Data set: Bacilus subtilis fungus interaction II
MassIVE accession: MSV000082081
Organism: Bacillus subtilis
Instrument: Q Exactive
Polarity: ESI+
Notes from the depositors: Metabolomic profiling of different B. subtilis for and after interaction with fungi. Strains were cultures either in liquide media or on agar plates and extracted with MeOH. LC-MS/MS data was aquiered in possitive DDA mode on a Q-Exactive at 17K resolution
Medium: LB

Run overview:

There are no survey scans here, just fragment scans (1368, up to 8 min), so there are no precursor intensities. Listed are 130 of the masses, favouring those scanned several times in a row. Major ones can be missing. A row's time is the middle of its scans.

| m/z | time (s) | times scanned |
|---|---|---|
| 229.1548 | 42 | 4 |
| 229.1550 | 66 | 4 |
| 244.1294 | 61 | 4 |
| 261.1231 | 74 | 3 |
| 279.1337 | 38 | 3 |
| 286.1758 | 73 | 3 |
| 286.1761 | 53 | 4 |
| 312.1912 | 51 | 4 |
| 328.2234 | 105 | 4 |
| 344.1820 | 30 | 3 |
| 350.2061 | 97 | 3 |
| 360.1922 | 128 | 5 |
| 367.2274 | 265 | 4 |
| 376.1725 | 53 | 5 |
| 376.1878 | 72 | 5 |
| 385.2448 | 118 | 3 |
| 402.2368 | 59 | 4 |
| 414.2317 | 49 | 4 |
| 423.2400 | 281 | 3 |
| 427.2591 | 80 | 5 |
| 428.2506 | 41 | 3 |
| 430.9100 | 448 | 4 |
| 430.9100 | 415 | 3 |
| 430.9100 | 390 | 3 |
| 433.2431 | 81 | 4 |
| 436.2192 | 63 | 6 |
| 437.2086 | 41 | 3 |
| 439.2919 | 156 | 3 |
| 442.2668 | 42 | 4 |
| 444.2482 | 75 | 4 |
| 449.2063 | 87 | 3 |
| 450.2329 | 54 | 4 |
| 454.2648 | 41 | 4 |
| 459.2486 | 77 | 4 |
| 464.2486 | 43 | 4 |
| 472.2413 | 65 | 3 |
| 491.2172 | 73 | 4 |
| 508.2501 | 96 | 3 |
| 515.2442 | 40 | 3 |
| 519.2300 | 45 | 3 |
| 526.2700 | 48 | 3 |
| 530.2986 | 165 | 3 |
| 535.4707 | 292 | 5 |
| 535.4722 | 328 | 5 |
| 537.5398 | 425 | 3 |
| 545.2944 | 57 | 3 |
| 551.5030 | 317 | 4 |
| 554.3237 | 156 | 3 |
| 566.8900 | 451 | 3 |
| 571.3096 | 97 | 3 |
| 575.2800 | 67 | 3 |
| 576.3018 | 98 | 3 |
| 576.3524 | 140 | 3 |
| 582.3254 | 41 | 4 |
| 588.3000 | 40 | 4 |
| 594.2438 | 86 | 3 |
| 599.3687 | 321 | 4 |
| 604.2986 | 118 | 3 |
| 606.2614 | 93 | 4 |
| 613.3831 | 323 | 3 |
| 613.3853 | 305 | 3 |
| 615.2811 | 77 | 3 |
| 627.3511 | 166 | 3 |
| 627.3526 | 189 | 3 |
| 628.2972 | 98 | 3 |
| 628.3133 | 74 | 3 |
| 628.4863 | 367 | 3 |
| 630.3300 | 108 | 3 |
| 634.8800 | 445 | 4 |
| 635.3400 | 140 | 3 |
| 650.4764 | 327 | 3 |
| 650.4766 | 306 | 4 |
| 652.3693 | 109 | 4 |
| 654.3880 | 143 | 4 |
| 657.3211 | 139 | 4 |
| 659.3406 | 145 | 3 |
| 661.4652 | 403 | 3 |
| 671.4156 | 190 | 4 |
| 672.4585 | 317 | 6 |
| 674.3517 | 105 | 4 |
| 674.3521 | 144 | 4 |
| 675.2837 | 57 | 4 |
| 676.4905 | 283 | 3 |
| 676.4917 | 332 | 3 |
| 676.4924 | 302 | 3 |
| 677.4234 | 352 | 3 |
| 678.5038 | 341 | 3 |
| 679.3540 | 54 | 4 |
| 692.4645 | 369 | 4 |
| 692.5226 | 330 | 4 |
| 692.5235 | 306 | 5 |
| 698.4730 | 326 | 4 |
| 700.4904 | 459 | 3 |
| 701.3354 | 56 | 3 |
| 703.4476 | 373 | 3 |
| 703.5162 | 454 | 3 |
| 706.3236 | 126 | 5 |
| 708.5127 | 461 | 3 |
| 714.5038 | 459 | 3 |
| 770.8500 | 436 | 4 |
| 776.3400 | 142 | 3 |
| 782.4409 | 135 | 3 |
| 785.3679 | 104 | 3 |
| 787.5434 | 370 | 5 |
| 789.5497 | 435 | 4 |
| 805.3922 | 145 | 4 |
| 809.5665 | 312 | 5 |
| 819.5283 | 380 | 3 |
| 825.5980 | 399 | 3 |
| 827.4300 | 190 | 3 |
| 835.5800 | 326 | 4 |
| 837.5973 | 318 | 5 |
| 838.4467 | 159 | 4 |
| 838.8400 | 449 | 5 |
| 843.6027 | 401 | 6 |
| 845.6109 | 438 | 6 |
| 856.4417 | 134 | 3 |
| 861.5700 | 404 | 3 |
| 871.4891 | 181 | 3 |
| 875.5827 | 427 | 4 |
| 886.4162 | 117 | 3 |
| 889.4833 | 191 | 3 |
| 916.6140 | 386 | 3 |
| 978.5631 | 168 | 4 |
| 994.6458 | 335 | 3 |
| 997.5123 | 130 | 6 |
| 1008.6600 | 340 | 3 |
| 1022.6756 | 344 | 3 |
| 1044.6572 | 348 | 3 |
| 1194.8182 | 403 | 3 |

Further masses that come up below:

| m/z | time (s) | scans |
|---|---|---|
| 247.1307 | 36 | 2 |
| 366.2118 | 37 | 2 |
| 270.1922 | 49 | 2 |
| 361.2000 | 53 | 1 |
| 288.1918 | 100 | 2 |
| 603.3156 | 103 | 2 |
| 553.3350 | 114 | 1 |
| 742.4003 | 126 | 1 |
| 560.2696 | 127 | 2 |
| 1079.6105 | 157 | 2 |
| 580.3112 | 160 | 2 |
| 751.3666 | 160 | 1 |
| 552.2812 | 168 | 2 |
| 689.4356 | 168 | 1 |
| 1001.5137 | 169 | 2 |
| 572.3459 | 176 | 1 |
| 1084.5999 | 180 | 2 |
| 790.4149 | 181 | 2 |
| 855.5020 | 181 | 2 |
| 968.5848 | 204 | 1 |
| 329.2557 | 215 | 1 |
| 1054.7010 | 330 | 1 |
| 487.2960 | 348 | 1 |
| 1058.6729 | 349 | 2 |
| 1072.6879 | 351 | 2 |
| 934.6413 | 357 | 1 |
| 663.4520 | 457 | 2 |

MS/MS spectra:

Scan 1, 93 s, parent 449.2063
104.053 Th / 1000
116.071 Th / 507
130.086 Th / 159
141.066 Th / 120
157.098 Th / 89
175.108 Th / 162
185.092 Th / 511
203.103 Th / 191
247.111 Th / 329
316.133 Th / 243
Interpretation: Tentatively CSCCC(NC(=O)C(NC(=O)C(N)C(C)O)C(C)O)C(=O)N1CCCC1C(=O)O or a related isomer (C18H32N4O7S, [M+H]+). (p = 0.55). Class: Carboxylic acids and derivatives.
Annotated peaks:
- 316.133 = C13H22N3O4S+
- 247.111 = C10H19N2O3S+
- 203.103 = C8H15N2O4+
- 185.092 = C8H13N2O3+
- 175.108 = C7H15N2O3+
- 157.098 = C7H13N2O2+
- 141.066 = C6H9N2O2+
- 130.086 = C6H12NO2+
- 116.071 = C5H10NO2+
- 104.053 = C4H10NS+

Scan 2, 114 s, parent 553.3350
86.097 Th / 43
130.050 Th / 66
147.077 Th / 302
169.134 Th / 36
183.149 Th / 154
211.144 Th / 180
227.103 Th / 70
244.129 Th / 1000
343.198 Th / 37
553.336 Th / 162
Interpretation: Tentatively CC(C)CC(N)C(=O)N1CCCC1C(=O)NC(C(=O)N1CCCC1C(=O)NC(CCC(N)=O)C(=O)O)C(C)C or a related isomer (C26H44N6O7, [M+H]+). (p = 0.54).
Annotated peaks:
- 553.336 = precursor
- 244.129 = C10H18N3O4+
- 227.103 = C10H15N2O4+
- 211.144 = C11H19N2O2+
- 183.149 = C10H19N2O+
- 147.077 = C5H11N2O3+
- 130.050 = C5H8NO3+
- 86.097 = C5H12N+

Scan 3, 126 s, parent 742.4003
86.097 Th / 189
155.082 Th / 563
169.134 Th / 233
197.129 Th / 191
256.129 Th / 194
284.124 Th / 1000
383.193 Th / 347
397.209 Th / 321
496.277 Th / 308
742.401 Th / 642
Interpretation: Tentatively CCC(C)C(NC(=O)C(CCC(=O)O)NC(=O)CNC(=O)C1CCCN1C(=O)C(N)C(C)C)C(=O)NC(C(=O)NC(CCC(=O)O)C(=O)O)C(C)C or a related isomer (C33H55N7O12, [M+H]+). (p = 0.55).
Annotated peaks:
- 742.401 = precursor
- 383.193 = C17H27N4O6+
- 284.124 = C12H18N3O5+
- 256.129 = C11H18N3O4+
- 197.129 = C10H17N2O2+
- 169.134 = C9H17N2O+
- 155.082 = C7H11N2O2+
- 86.097 = C5H12N+

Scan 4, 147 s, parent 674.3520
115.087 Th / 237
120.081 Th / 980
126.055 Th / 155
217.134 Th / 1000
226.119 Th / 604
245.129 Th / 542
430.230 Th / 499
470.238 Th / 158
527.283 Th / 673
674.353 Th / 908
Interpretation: [M+H]+ of C32H47N7O9; probably CC(C)C(NC(=O)C(CO)NC(=O)C(CCC(N)=O)NC(=O)C1CCCN1C(=O)C1CCCN1C(=O)C(N)Cc1ccccc1)C(=O)O or a near isomer. (p = 0.75). Class: Polypeptides.
Annotated peaks:
- 674.353 = precursor
- 527.283 = C23H39N6O8+
- 470.238 = C23H36NO9+
- 430.230 = C18H32N5O7+
- 245.129 = C14H17N2O2+
- 226.119 = C10H16N3O3+
- 217.134 = C13H17N2O+
- 126.055 = C6H8NO2+
- 120.081 = C8H10N+
- 115.087 = C5H11N2O+

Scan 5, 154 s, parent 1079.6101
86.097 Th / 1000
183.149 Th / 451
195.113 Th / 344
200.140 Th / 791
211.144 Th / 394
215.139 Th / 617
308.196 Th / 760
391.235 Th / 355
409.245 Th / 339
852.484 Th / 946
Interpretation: Tentatively CCC(C)C(NC(=O)C(N)CC(N)=O)C(=O)N1CCCC1C(=O)N1CCCC1C(=O)NC(CC(C)C)C(=O)NC(C(=O)NC(CCC(N)=O)C(=O)NC(C(=O)N1CCCC1C(=O)NC(C(=O)O)C(C)C)C(C)O)C(C)O or a related isomer (C49H82N12O15, [M+H]+). (p = 0.51).
Annotated peaks:
- 391.235 = C20H31N4O4+
- 308.196 = C14H24N6O2+•
- 215.139 = C10H19N2O3+
- 211.144 = C11H19N2O2+
- 200.140 = C9H18N3O2+
- 195.113 = C10H15N2O2+
- 183.149 = C10H19N2O+
- 86.097 = C5H12N+
Structure candidates for C49H82N12O15 [M+H]+, most likely first:
- CCC(C)C(NC(=O)C(N)CC(N)=O)C(=O)N1CCCC1C(=O)N1CCCC1C(=O)NC(CC(C)C)C(=O)NC(C(=O)NC(CCC(N)=O)C(=O)NC(C(=O)N1CCCC1C(=O)NC(C(=O)O)C(C)C)C(C)O)C(C)O (0.29)
- none of these (0.71)

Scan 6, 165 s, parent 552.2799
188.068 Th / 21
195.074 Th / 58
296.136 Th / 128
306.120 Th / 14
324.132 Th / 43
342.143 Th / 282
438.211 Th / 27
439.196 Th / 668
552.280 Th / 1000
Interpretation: Tentatively CC(C)CC(NC(=O)C1CCCN1C(=O)C(Cc1ccccc1)NC(=O)C1CCCN1C(=O)CN)C(=O)O or a related isomer (C27H39N5O6, [M+Na]+). (p = 0.52). Class: Polypeptides.
Annotated peaks:
- 552.280 = precursor
- 439.196 = C21H28N4NaO5+
- 438.211 = C21H29N5NaO4+
- 342.143 = C16H21N3NaO4+
- 324.132 = C16H19N3NaO3+
- 195.074 = C7H12N2NaO3+

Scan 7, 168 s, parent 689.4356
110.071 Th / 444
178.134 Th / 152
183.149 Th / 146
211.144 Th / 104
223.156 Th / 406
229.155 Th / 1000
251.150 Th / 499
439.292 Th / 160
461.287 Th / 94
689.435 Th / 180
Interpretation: Tentatively CC(C)CC(N)C(=O)NC(Cc1cnc[nH]1)C(=O)NC(CC(C)C)C(=O)N1CCCC1C(=O)NC(CC(C)C)C(=O)N1CCCC1C(=O)O or a related isomer (C34H56N8O7, [M+H]+). (p = 0.52). Class: Polypeptides.
Annotated peaks:
- 689.435 = precursor
- 461.287 = C23H37N6O4+
- 439.292 = C22H39N4O5+
- 251.150 = C12H19N4O2+
- 229.155 = C11H21N2O3+
- 223.156 = C11H19N4O+
- 211.144 = C11H19N2O2+
- 183.149 = C10H19N2O+
- 178.134 = C10H16N3+
- 110.071 = C5H8N3+
Structure candidates for C34H56N8O7 [M+H]+, most likely first:
- CC(C)CC(N)C(=O)NC(Cc1cnc[nH]1)C(=O)NC(CC(C)C)C(=O)N1CCCC1C(=O)NC(CC(C)C)C(=O)N1CCCC1C(=O)O (0.37)
- none of these (0.63)

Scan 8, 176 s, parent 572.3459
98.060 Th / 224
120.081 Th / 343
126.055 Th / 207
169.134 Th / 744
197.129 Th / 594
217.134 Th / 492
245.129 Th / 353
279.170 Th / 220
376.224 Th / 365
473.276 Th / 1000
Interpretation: Tentatively CC(C)CC(NC(=O)C(Cc1ccccc1)NC(=O)C1CCCN1C(=O)C1CCCN1C(=O)C(N)C(C)C)C(=O)O or a related isomer (C30H45N5O6, [M+H]+). (p = 0.57). Class: Polypeptides.
Annotated peaks:
- 473.276 = C25H37N4O5+
- 376.224 = C20H30N3O4+
- 279.170 = C15H23N2O3+
- 245.129 = C14H17N2O2+
- 217.134 = C13H17N2O+
- 197.129 = C10H17N2O2+
- 169.134 = C9H17N2O+
- 126.055 = C6H8NO2+
- 120.081 = C8H10N+
- 98.060 = C5H8NO+

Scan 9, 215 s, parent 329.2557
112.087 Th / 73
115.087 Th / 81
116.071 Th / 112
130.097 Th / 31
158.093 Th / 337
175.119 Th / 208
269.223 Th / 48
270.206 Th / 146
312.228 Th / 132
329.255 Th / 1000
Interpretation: C10:0 N-Acyl Arginine, C16H32N4O3, [M+H]+, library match (level 2). SMILES C(CCC(NC(=O)CCCCCCCCC)C(=O)O)N=C(N)N.
Annotated peaks:
- 329.255 = precursor
- 312.228 = C16H30N3O3+
- 270.206 = C15H28NO3+ (piece *CCCC(NC(=O)CCCCCCCCC)C(=O)O)
- 269.223 = C15H29N2O2+
- 175.119 = C6H15N4O2+ (piece *NC(CCCN=C(N)N)C(=O)O)
- 158.093 = C6H12N3O2+ (piece *C(CCCN=C(N)N)C(=O)O)
- 130.097 = C5H12N3O+
- 116.071 = C5H10NO2+
- 115.087 = C5H11N2O+
- 112.087 = C5H10N3+

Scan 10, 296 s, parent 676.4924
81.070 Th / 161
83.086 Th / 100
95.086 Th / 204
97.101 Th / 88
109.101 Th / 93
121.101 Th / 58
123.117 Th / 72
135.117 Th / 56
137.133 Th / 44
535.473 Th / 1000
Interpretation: PE 31:1, C36H70NO8P, [M+H]+; phosphatidylethanolamine by its class-specific fragments.
Annotated peaks:
- 535.473 = C34H63O4+
- 137.133 = C10H17+
- 135.117 = C10H15+
- 123.117 = C9H15+
- 121.101 = C9H13+
- 109.101 = C8H13+
- 97.101 = C7H13+
- 95.086 = C7H11+
- 83.086 = C6H11+
- 81.070 = C6H9+

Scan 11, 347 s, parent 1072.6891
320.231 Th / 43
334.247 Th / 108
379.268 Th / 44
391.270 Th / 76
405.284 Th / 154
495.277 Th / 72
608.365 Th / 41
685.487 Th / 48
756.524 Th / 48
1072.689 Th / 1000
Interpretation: [M+Na]+ of C54H95N7O13; probably Surfactin D, CC(C)CCCCCCCCCCC1CC(=O)NC(CCC(=O)O)C(=O)NC(CC(C)C)C(=O)NC(CC(C)C)C(=O)NC(C(C)C)C(=O)NC(CC(=O)O)C(=O)NC(CC(C)C)C(=O)NC(CC(C)C)C(=O)O1 or a near isomer. (p = 0.87). Class: Peptidomimetics.
Annotated peaks:
- 1072.689 = precursor
- 334.247 = C17H33N3NaO2+
- 320.231 = C16H31N3NaO2+

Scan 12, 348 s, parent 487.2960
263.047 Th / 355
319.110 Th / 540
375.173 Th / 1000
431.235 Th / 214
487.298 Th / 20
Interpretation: Tentatively CC(C)(C)c1cc2c(c(C(C)(C)C)c1)OP(=O)(O)Oc1c(cc(C(C)(C)C)cc1C(C)(C)C)C2 (C29H43O4P, [M+H]+). (p = 0.54). Class: Organic phosphoric acids and derivatives.
Annotated peaks:
- 487.298 = precursor
- 431.235 = C25H36O4P+
- 375.173 = C21H28O4P+
- 319.110 = C17H20O4P+
- 263.047 = C13H12O4P+
Structure candidates for C29H43O4P [M+H]+, most likely first:
- CC(C)(C)c1cc2c(c(C(C)(C)C)c1)OP(=O)(O)Oc1c(cc(C(C)(C)C)cc1C(C)(C)C)C2 (0.54)
- CC(C)(C)c1ccc2c(C(C)(C)C)c1Cc1c(C(C)(C)C)ccc(c1C(C)(C)C)OP(=O)(O)O2 (0.04)
- COP1(=O)Oc2c(cc(C(C)(C)C)cc2C(C)(C)C)-c2cc(C(C)(C)C)cc(C(C)(C)C)c2O1 (0.04)
- CC(C)(C)c1cc2c(c(C(C)(C)C)c1)Cc1c(cc(C(C)(C)C)cc1C(C)(C)C)OP(=O)(O)O2 (0.04)
- none of these (0.34)

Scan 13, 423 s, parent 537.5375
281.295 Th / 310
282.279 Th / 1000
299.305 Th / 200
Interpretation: [M+H]+ of C34H68N2O2; probably N-[2-(hexadecanoylamino)ethyl]hexadecanamide, CCCCCCCCCCCCCCCC(=O)NCCNC(=O)CCCCCCCCCCCCCCC or a near isomer. (p = 0.73). Class: Fatty Acyls.
Annotated peaks:
- 299.305 = C18H39N2O+
- 282.279 = C18H36NO+
- 281.295 = C18H37N2+

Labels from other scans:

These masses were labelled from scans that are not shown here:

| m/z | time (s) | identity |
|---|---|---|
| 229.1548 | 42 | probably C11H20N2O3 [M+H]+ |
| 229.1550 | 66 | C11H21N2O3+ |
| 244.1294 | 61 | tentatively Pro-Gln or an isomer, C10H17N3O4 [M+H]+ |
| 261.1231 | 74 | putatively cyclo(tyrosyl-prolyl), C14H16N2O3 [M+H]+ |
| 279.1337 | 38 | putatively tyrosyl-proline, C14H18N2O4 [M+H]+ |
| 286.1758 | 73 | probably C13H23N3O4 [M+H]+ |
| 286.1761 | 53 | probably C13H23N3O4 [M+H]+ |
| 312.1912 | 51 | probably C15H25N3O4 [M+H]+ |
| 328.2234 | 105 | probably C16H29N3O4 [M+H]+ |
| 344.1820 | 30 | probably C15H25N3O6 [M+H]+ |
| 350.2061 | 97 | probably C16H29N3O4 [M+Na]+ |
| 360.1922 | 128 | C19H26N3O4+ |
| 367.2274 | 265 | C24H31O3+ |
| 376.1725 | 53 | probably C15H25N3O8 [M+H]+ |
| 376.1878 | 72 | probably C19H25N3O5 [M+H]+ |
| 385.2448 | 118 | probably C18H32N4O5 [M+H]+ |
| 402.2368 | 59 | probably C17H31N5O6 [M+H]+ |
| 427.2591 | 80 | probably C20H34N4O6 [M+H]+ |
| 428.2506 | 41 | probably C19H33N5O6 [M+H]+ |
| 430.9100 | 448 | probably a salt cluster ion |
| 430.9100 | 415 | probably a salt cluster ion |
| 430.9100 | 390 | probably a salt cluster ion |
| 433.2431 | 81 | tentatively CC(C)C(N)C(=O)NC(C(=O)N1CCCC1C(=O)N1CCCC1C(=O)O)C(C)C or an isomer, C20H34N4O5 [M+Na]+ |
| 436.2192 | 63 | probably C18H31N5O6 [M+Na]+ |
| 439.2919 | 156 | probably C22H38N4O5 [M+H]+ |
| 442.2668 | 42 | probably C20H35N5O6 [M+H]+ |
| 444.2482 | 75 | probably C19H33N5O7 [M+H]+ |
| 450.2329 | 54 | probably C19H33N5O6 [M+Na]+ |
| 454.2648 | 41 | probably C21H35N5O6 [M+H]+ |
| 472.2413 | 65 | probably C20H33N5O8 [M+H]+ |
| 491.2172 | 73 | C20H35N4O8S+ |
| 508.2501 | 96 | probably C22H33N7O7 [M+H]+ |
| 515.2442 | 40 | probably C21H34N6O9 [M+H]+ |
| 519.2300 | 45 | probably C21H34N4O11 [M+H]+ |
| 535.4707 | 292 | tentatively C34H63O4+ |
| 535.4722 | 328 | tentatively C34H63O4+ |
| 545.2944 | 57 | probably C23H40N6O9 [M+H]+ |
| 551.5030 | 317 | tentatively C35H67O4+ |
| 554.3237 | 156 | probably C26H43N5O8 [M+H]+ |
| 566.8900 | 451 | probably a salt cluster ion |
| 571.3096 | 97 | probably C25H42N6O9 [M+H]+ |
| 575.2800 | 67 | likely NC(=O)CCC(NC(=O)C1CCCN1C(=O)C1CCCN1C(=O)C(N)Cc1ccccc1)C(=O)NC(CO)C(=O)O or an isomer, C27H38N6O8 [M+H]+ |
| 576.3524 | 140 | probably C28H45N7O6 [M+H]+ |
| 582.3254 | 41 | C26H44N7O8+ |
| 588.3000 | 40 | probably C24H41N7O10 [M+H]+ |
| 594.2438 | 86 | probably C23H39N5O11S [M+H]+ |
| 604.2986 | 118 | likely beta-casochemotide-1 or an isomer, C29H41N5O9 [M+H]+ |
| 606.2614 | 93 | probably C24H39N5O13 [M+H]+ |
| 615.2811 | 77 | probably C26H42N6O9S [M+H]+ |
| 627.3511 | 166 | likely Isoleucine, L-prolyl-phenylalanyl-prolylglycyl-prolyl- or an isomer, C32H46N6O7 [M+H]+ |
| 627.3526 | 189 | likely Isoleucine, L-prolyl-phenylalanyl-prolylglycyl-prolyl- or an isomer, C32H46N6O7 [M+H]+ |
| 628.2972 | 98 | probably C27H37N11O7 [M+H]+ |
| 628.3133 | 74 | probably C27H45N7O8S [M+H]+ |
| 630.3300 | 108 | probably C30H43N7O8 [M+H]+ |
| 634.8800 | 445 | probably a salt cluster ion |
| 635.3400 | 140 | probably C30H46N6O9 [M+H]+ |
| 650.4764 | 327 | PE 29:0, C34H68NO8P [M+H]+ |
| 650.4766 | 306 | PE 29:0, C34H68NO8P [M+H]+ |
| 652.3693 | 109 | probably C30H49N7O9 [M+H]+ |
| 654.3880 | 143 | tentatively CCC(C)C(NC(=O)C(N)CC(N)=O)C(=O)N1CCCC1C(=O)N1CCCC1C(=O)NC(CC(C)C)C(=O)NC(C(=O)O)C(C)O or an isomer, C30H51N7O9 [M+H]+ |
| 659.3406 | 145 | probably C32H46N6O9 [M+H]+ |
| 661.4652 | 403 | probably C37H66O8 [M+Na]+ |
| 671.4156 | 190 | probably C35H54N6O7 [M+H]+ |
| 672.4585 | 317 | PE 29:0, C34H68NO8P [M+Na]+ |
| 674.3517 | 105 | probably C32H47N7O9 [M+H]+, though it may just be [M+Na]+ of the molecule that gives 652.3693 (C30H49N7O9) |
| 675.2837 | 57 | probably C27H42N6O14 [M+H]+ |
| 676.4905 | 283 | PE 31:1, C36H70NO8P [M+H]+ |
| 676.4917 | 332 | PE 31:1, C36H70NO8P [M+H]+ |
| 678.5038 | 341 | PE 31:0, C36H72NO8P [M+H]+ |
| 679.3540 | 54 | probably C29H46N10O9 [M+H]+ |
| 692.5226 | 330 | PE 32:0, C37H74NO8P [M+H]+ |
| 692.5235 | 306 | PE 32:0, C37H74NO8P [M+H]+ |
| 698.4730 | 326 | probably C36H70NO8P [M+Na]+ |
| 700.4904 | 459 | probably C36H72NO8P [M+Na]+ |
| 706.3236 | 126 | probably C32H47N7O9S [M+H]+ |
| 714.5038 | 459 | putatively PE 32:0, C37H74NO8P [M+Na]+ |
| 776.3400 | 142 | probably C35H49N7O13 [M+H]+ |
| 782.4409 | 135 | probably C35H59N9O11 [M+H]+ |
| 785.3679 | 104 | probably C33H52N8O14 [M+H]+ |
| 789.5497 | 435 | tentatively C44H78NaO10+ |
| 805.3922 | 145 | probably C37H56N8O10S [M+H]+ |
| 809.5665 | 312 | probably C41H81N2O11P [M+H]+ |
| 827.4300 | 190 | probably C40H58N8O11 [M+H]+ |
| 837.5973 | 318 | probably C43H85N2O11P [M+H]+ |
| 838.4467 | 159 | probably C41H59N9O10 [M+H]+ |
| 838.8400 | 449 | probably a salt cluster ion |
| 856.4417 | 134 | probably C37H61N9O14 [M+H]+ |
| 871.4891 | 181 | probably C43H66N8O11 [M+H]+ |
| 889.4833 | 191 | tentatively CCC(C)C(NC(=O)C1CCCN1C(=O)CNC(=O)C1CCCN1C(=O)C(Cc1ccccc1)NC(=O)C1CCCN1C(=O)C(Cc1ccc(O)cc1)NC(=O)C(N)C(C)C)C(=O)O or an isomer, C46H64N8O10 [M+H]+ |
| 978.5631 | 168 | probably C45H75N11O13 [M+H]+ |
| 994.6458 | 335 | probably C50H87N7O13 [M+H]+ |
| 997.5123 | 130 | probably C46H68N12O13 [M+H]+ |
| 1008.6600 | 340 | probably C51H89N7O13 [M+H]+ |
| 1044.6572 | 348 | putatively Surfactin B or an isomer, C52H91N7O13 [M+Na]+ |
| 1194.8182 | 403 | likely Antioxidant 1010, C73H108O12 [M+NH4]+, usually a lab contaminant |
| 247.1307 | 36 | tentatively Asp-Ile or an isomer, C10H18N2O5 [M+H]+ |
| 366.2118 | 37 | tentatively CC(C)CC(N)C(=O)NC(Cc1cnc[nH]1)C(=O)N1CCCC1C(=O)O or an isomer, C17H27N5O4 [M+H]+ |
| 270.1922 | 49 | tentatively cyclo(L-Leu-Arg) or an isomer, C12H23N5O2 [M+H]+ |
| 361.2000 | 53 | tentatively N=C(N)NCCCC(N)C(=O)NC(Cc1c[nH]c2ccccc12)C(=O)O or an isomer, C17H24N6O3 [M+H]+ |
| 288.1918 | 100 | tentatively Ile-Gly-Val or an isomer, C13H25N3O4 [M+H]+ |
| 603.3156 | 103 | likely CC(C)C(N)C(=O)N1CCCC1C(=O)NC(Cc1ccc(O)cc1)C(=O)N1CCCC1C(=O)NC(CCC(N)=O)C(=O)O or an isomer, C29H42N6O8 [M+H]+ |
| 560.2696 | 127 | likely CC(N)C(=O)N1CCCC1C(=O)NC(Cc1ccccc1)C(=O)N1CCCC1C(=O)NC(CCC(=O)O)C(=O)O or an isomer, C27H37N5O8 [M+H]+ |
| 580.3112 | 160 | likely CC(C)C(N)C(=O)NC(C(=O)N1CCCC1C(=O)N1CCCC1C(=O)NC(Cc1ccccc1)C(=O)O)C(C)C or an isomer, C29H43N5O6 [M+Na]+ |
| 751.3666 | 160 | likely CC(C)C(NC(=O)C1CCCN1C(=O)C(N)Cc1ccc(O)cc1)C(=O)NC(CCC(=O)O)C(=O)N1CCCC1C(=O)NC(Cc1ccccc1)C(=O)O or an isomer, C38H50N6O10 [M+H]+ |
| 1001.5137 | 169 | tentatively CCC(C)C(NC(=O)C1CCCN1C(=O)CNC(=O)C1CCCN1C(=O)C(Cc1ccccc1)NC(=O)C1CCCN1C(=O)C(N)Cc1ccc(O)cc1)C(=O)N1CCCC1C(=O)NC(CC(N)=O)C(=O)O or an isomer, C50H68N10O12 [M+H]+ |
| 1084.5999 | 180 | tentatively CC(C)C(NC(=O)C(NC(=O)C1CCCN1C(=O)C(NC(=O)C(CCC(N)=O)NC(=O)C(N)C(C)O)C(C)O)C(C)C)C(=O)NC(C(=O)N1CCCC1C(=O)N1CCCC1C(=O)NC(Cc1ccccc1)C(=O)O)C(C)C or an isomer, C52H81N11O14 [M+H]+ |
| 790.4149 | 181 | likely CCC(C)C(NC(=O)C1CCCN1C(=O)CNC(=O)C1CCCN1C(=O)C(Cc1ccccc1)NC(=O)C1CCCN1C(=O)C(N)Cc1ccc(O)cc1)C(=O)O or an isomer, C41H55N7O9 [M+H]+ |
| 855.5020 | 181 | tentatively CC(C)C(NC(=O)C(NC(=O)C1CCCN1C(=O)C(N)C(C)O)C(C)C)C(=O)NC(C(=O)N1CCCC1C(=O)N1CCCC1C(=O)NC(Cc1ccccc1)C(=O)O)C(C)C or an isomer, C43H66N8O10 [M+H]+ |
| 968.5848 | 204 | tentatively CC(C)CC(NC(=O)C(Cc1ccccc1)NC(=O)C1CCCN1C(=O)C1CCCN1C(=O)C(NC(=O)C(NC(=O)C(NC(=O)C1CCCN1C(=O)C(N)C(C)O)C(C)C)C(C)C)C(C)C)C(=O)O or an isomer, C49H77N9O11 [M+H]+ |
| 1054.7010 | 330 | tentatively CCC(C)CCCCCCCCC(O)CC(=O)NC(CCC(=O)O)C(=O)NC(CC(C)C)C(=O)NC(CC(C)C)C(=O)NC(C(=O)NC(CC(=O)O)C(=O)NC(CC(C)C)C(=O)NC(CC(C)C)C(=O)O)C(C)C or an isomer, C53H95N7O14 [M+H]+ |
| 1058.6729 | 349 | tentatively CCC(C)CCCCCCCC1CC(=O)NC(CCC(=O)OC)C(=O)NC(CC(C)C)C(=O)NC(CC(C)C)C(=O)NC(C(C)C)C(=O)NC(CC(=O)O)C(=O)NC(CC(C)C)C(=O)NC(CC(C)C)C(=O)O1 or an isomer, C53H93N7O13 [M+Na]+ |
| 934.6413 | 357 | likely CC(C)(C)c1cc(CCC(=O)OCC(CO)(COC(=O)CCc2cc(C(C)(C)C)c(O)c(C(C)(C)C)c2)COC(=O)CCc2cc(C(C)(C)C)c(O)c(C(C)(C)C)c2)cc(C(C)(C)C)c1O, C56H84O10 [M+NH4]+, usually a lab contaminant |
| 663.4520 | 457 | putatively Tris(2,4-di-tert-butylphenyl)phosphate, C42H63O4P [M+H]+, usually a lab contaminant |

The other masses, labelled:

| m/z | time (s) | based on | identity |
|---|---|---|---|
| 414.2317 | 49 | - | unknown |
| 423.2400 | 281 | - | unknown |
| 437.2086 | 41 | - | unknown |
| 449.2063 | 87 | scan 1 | tentatively CSCCC(NC(=O)C(NC(=O)C(N)C(C)O)C(C)O)C(=O)N1CCCC1C(=O)O or an isomer, C18H32N4O7S [M+H]+ |
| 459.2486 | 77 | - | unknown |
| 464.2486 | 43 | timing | probably [M+Na]+ of the molecule that gives 442.2668 (C20H35N5O6) |
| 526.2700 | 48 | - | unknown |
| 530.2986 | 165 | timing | probably [M+H]+ of the molecule that gives 552.2812 (C27H39N5O6) |
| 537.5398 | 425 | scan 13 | likely N-[2-(hexadecanoylamino)ethyl]hexadecanamide or an isomer, C34H68N2O2 [M+H]+, usually a lab contaminant |
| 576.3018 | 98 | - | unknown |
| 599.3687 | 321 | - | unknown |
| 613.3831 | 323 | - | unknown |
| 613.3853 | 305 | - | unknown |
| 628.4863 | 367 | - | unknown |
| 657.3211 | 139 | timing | probably [M+Na]+ of the molecule that gives 635.3400 (C30H46N6O9) |
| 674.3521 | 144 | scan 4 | likely CC(C)C(NC(=O)C(CO)NC(=O)C(CCC(N)=O)NC(=O)C1CCCN1C(=O)C1CCCN1C(=O)C(N)Cc1ccccc1)C(=O)O or an isomer, C32H47N7O9 [M+H]+ |
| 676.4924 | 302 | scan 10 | PE 31:1, C36H70NO8P [M+H]+ |
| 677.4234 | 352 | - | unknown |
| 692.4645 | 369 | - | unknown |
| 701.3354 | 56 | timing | probably [M+Na]+ of the molecule that gives 679.3540 (C29H46N10O9) |
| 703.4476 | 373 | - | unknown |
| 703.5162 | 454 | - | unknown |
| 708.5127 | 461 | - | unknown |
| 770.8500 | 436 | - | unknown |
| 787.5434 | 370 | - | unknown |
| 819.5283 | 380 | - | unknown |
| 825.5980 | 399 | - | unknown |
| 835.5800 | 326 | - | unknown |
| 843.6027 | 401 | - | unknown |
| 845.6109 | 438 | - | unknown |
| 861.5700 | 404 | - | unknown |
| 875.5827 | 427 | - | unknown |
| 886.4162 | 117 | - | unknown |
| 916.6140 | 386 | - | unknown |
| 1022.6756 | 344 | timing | probably [M+H]+ of the molecule that gives 1044.6572 (putatively Surfactin B or an isomer) |
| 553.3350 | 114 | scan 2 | tentatively CC(C)CC(N)C(=O)N1CCCC1C(=O)NC(C(=O)N1CCCC1C(=O)NC(CCC(N)=O)C(=O)O)C(C)C or an isomer, C26H44N6O7 [M+H]+ |
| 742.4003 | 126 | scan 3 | tentatively CCC(C)C(NC(=O)C(CCC(=O)O)NC(=O)CNC(=O)C1CCCN1C(=O)C(N)C(C)C)C(=O)NC(C(=O)NC(CCC(=O)O)C(=O)O)C(C)C or an isomer, C33H55N7O12 [M+H]+ |
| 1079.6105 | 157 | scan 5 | tentatively CCC(C)C(NC(=O)C(N)CC(N)=O)C(=O)N1CCCC1C(=O)N1CCCC1C(=O)NC(CC(C)C)C(=O)NC(C(=O)NC(CCC(N)=O)C(=O)NC(C(=O)N1CCCC1C(=O)NC(C(=O)O)C(C)C)C(C)O)C(C)O or an isomer, C49H82N12O15 [M+H]+ |
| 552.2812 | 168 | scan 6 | tentatively CC(C)CC(NC(=O)C1CCCN1C(=O)C(Cc1ccccc1)NC(=O)C1CCCN1C(=O)CN)C(=O)O or an isomer, C27H39N5O6 [M+Na]+ |
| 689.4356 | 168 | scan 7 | tentatively CC(C)CC(N)C(=O)NC(Cc1cnc[nH]1)C(=O)NC(CC(C)C)C(=O)N1CCCC1C(=O)NC(CC(C)C)C(=O)N1CCCC1C(=O)O or an isomer, C34H56N8O7 [M+H]+ |
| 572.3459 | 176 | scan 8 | tentatively CC(C)CC(NC(=O)C(Cc1ccccc1)NC(=O)C1CCCN1C(=O)C1CCCN1C(=O)C(N)C(C)C)C(=O)O or an isomer, C30H45N5O6 [M+H]+ |
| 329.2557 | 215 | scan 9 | putatively C10:0 N-Acyl Arginine, C16H32N4O3 [M+H]+ |
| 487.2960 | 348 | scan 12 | tentatively CC(C)(C)c1cc2c(c(C(C)(C)C)c1)OP(=O)(O)Oc1c(cc(C(C)(C)C)cc1C(C)(C)C)C2, C29H43O4P [M+H]+, usually a lab contaminant |
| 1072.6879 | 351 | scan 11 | likely Surfactin D or an isomer, C54H95N7O13 [M+Na]+ |

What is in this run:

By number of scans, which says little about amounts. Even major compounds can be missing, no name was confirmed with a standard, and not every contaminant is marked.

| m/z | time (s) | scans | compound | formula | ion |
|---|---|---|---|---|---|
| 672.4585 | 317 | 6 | PE 29:0 | C34H68NO8P | [M+Na]+ |
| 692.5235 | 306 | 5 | PE 32:0 | C37H74NO8P | [M+H]+ |
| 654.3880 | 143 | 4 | tentatively CCC(C)C(NC(=O)C(N)CC(N)=O)C(=O)N1CCCC1C(=O)N1CCCC1C(=O)NC(CC(C)C)C(=O)NC(C(=O)O)C(C)O or an isomer | C30H51N7O9 | [M+H]+ |
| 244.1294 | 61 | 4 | tentatively Pro-Gln or an isomer | C10H17N3O4 | [M+H]+ |
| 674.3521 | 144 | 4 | likely CC(C)C(NC(=O)C(CO)NC(=O)C(CCC(N)=O)NC(=O)C1CCCN1C(=O)C1CCCN1C(=O)C(N)Cc1ccccc1)C(=O)O or an isomer | C32H47N7O9 | [M+H]+ |
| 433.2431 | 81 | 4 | tentatively CC(C)C(N)C(=O)NC(C(=O)N1CCCC1C(=O)N1CCCC1C(=O)O)C(C)C or an isomer | C20H34N4O5 | [M+Na]+ |
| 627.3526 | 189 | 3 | likely Isoleucine, L-prolyl-phenylalanyl-prolylglycyl-prolyl- or an isomer | C32H46N6O7 | [M+H]+ |
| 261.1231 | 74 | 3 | putatively cyclo(tyrosyl-prolyl) | C14H16N2O3 | [M+H]+ |
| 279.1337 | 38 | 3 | putatively tyrosyl-proline | C14H18N2O4 | [M+H]+ |
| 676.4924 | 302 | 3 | PE 31:1 | C36H70NO8P | [M+H]+ |
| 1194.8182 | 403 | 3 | likely Antioxidant 1010, usually a lab contaminant | C73H108O12 | [M+NH4]+ |
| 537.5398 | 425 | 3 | likely N-[2-(hexadecanoylamino)ethyl]hexadecanamide or an isomer, usually a lab contaminant | C34H68N2O2 | [M+H]+ |
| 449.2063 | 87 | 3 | tentatively CSCCC(NC(=O)C(NC(=O)C(N)C(C)O)C(C)O)C(=O)N1CCCC1C(=O)O or an isomer | C18H32N4O7S | [M+H]+ |
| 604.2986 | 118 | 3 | likely beta-casochemotide-1 or an isomer | C29H41N5O9 | [M+H]+ |
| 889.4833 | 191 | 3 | tentatively CCC(C)C(NC(=O)C1CCCN1C(=O)CNC(=O)C1CCCN1C(=O)C(Cc1ccccc1)NC(=O)C1CCCN1C(=O)C(Cc1ccc(O)cc1)NC(=O)C(N)C(C)C)C(=O)O or an isomer | C46H64N8O10 | [M+H]+ |
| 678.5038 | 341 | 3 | PE 31:0 | C36H72NO8P | [M+H]+ |
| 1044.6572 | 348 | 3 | putatively Surfactin B or an isomer | C52H91N7O13 | [M+Na]+ |
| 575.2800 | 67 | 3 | likely NC(=O)CCC(NC(=O)C1CCCN1C(=O)C1CCCN1C(=O)C(N)Cc1ccccc1)C(=O)NC(CO)C(=O)O or an isomer | C27H38N6O8 | [M+H]+ |
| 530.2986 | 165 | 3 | tentatively CC(C)CC(NC(=O)C1CCCN1C(=O)C(Cc1ccccc1)NC(=O)C1CCCN1C(=O)CN)C(=O)O or an isomer | C27H39N5O6 | probably [M+H]+ |
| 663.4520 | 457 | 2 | putatively Tris(2,4-di-tert-butylphenyl)phosphate, usually a lab contaminant | C42H63O4P | [M+H]+ |
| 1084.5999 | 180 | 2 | tentatively CC(C)C(NC(=O)C(NC(=O)C1CCCN1C(=O)C(NC(=O)C(CCC(N)=O)NC(=O)C(N)C(C)O)C(C)O)C(C)C)C(=O)NC(C(=O)N1CCCC1C(=O)N1CCCC1C(=O)NC(Cc1ccccc1)C(=O)O)C(C)C or an isomer | C52H81N11O14 | [M+H]+ |
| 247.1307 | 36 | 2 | tentatively Asp-Ile or an isomer | C10H18N2O5 | [M+H]+ |
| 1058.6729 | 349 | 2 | tentatively CCC(C)CCCCCCCC1CC(=O)NC(CCC(=O)OC)C(=O)NC(CC(C)C)C(=O)NC(CC(C)C)C(=O)NC(C(C)C)C(=O)NC(CC(=O)O)C(=O)NC(CC(C)C)C(=O)NC(CC(C)C)C(=O)O1 or an isomer | C53H93N7O13 | [M+Na]+ |
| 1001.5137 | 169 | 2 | tentatively CCC(C)C(NC(=O)C1CCCN1C(=O)CNC(=O)C1CCCN1C(=O)C(Cc1ccccc1)NC(=O)C1CCCN1C(=O)C(N)Cc1ccc(O)cc1)C(=O)N1CCCC1C(=O)NC(CC(N)=O)C(=O)O or an isomer | C50H68N10O12 | [M+H]+ |
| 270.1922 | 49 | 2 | tentatively cyclo(L-Leu-Arg) or an isomer | C12H23N5O2 | [M+H]+ |
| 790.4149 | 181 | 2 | likely CCC(C)C(NC(=O)C1CCCN1C(=O)CNC(=O)C1CCCN1C(=O)C(Cc1ccccc1)NC(=O)C1CCCN1C(=O)C(N)Cc1ccc(O)cc1)C(=O)O or an isomer | C41H55N7O9 | [M+H]+ |
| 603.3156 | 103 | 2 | likely CC(C)C(N)C(=O)N1CCCC1C(=O)NC(Cc1ccc(O)cc1)C(=O)N1CCCC1C(=O)NC(CCC(N)=O)C(=O)O or an isomer | C29H42N6O8 | [M+H]+ |
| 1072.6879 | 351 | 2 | likely Surfactin D or an isomer | C54H95N7O13 | [M+Na]+ |
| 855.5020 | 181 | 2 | tentatively CC(C)C(NC(=O)C(NC(=O)C1CCCN1C(=O)C(N)C(C)O)C(C)C)C(=O)NC(C(=O)N1CCCC1C(=O)N1CCCC1C(=O)NC(Cc1ccccc1)C(=O)O)C(C)C or an isomer | C43H66N8O10 | [M+H]+ |
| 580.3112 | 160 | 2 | likely CC(C)C(N)C(=O)NC(C(=O)N1CCCC1C(=O)N1CCCC1C(=O)NC(Cc1ccccc1)C(=O)O)C(C)C or an isomer | C29H43N5O6 | [M+Na]+ |
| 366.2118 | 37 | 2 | tentatively CC(C)CC(N)C(=O)NC(Cc1cnc[nH]1)C(=O)N1CCCC1C(=O)O or an isomer | C17H27N5O4 | [M+H]+ |
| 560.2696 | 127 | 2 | likely CC(N)C(=O)N1CCCC1C(=O)NC(Cc1ccccc1)C(=O)N1CCCC1C(=O)NC(CCC(=O)O)C(=O)O or an isomer | C27H37N5O8 | [M+H]+ |
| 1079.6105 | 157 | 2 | tentatively CCC(C)C(NC(=O)C(N)CC(N)=O)C(=O)N1CCCC1C(=O)N1CCCC1C(=O)NC(CC(C)C)C(=O)NC(C(=O)NC(CCC(N)=O)C(=O)NC(C(=O)N1CCCC1C(=O)NC(C(=O)O)C(C)C)C(C)O)C(C)O or an isomer | C49H82N12O15 | [M+H]+ |
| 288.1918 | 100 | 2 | tentatively Ile-Gly-Val or an isomer | C13H25N3O4 | [M+H]+ |
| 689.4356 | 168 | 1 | tentatively CC(C)CC(N)C(=O)NC(Cc1cnc[nH]1)C(=O)NC(CC(C)C)C(=O)N1CCCC1C(=O)NC(CC(C)C)C(=O)N1CCCC1C(=O)O or an isomer | C34H56N8O7 | [M+H]+ |
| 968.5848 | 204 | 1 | tentatively CC(C)CC(NC(=O)C(Cc1ccccc1)NC(=O)C1CCCN1C(=O)C1CCCN1C(=O)C(NC(=O)C(NC(=O)C(NC(=O)C1CCCN1C(=O)C(N)C(C)O)C(C)C)C(C)C)C(C)C)C(=O)O or an isomer | C49H77N9O11 | [M+H]+ |
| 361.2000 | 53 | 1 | tentatively N=C(N)NCCCC(N)C(=O)NC(Cc1c[nH]c2ccccc12)C(=O)O or an isomer | C17H24N6O3 | [M+H]+ |
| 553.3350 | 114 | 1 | tentatively CC(C)CC(N)C(=O)N1CCCC1C(=O)NC(C(=O)N1CCCC1C(=O)NC(CCC(N)=O)C(=O)O)C(C)C or an isomer | C26H44N6O7 | [M+H]+ |
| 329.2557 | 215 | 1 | putatively C10:0 N-Acyl Arginine | C16H32N4O3 | [M+H]+ |
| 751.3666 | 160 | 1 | likely CC(C)C(NC(=O)C1CCCN1C(=O)C(N)Cc1ccc(O)cc1)C(=O)NC(CCC(=O)O)C(=O)N1CCCC1C(=O)NC(Cc1ccccc1)C(=O)O or an isomer | C38H50N6O10 | [M+H]+ |
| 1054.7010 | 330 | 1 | tentatively CCC(C)CCCCCCCCC(O)CC(=O)NC(CCC(=O)O)C(=O)NC(CC(C)C)C(=O)NC(CC(C)C)C(=O)NC(C(=O)NC(CC(=O)O)C(=O)NC(CC(C)C)C(=O)NC(CC(C)C)C(=O)O)C(C)C or an isomer | C53H95N7O14 | [M+H]+ |
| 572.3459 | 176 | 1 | tentatively CC(C)CC(NC(=O)C(Cc1ccccc1)NC(=O)C1CCCN1C(=O)C1CCCN1C(=O)C(N)C(C)C)C(=O)O or an isomer | C30H45N5O6 | [M+H]+ |
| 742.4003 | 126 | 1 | tentatively CCC(C)C(NC(=O)C(CCC(=O)O)NC(=O)CNC(=O)C1CCCN1C(=O)C(N)C(C)C)C(=O)NC(C(=O)NC(CCC(=O)O)C(=O)O)C(C)C or an isomer | C33H55N7O12 | [M+H]+ |
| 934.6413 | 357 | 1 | likely CC(C)(C)c1cc(CCC(=O)OCC(CO)(COC(=O)CCc2cc(C(C)(C)C)c(O)c(C(C)(C)C)c2)COC(=O)CCc2cc(C(C)(C)C)c(O)c(C(C)(C)C)c2)cc(C(C)(C)C)c1O, usually a lab contaminant | C56H84O10 | [M+NH4]+ |
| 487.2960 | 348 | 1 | tentatively CC(C)(C)c1cc2c(c(C(C)(C)C)c1)OP(=O)(O)Oc1c(cc(C(C)(C)C)cc1C(C)(C)C)C2, usually a lab contaminant | C29H43O4P | [M+H]+ |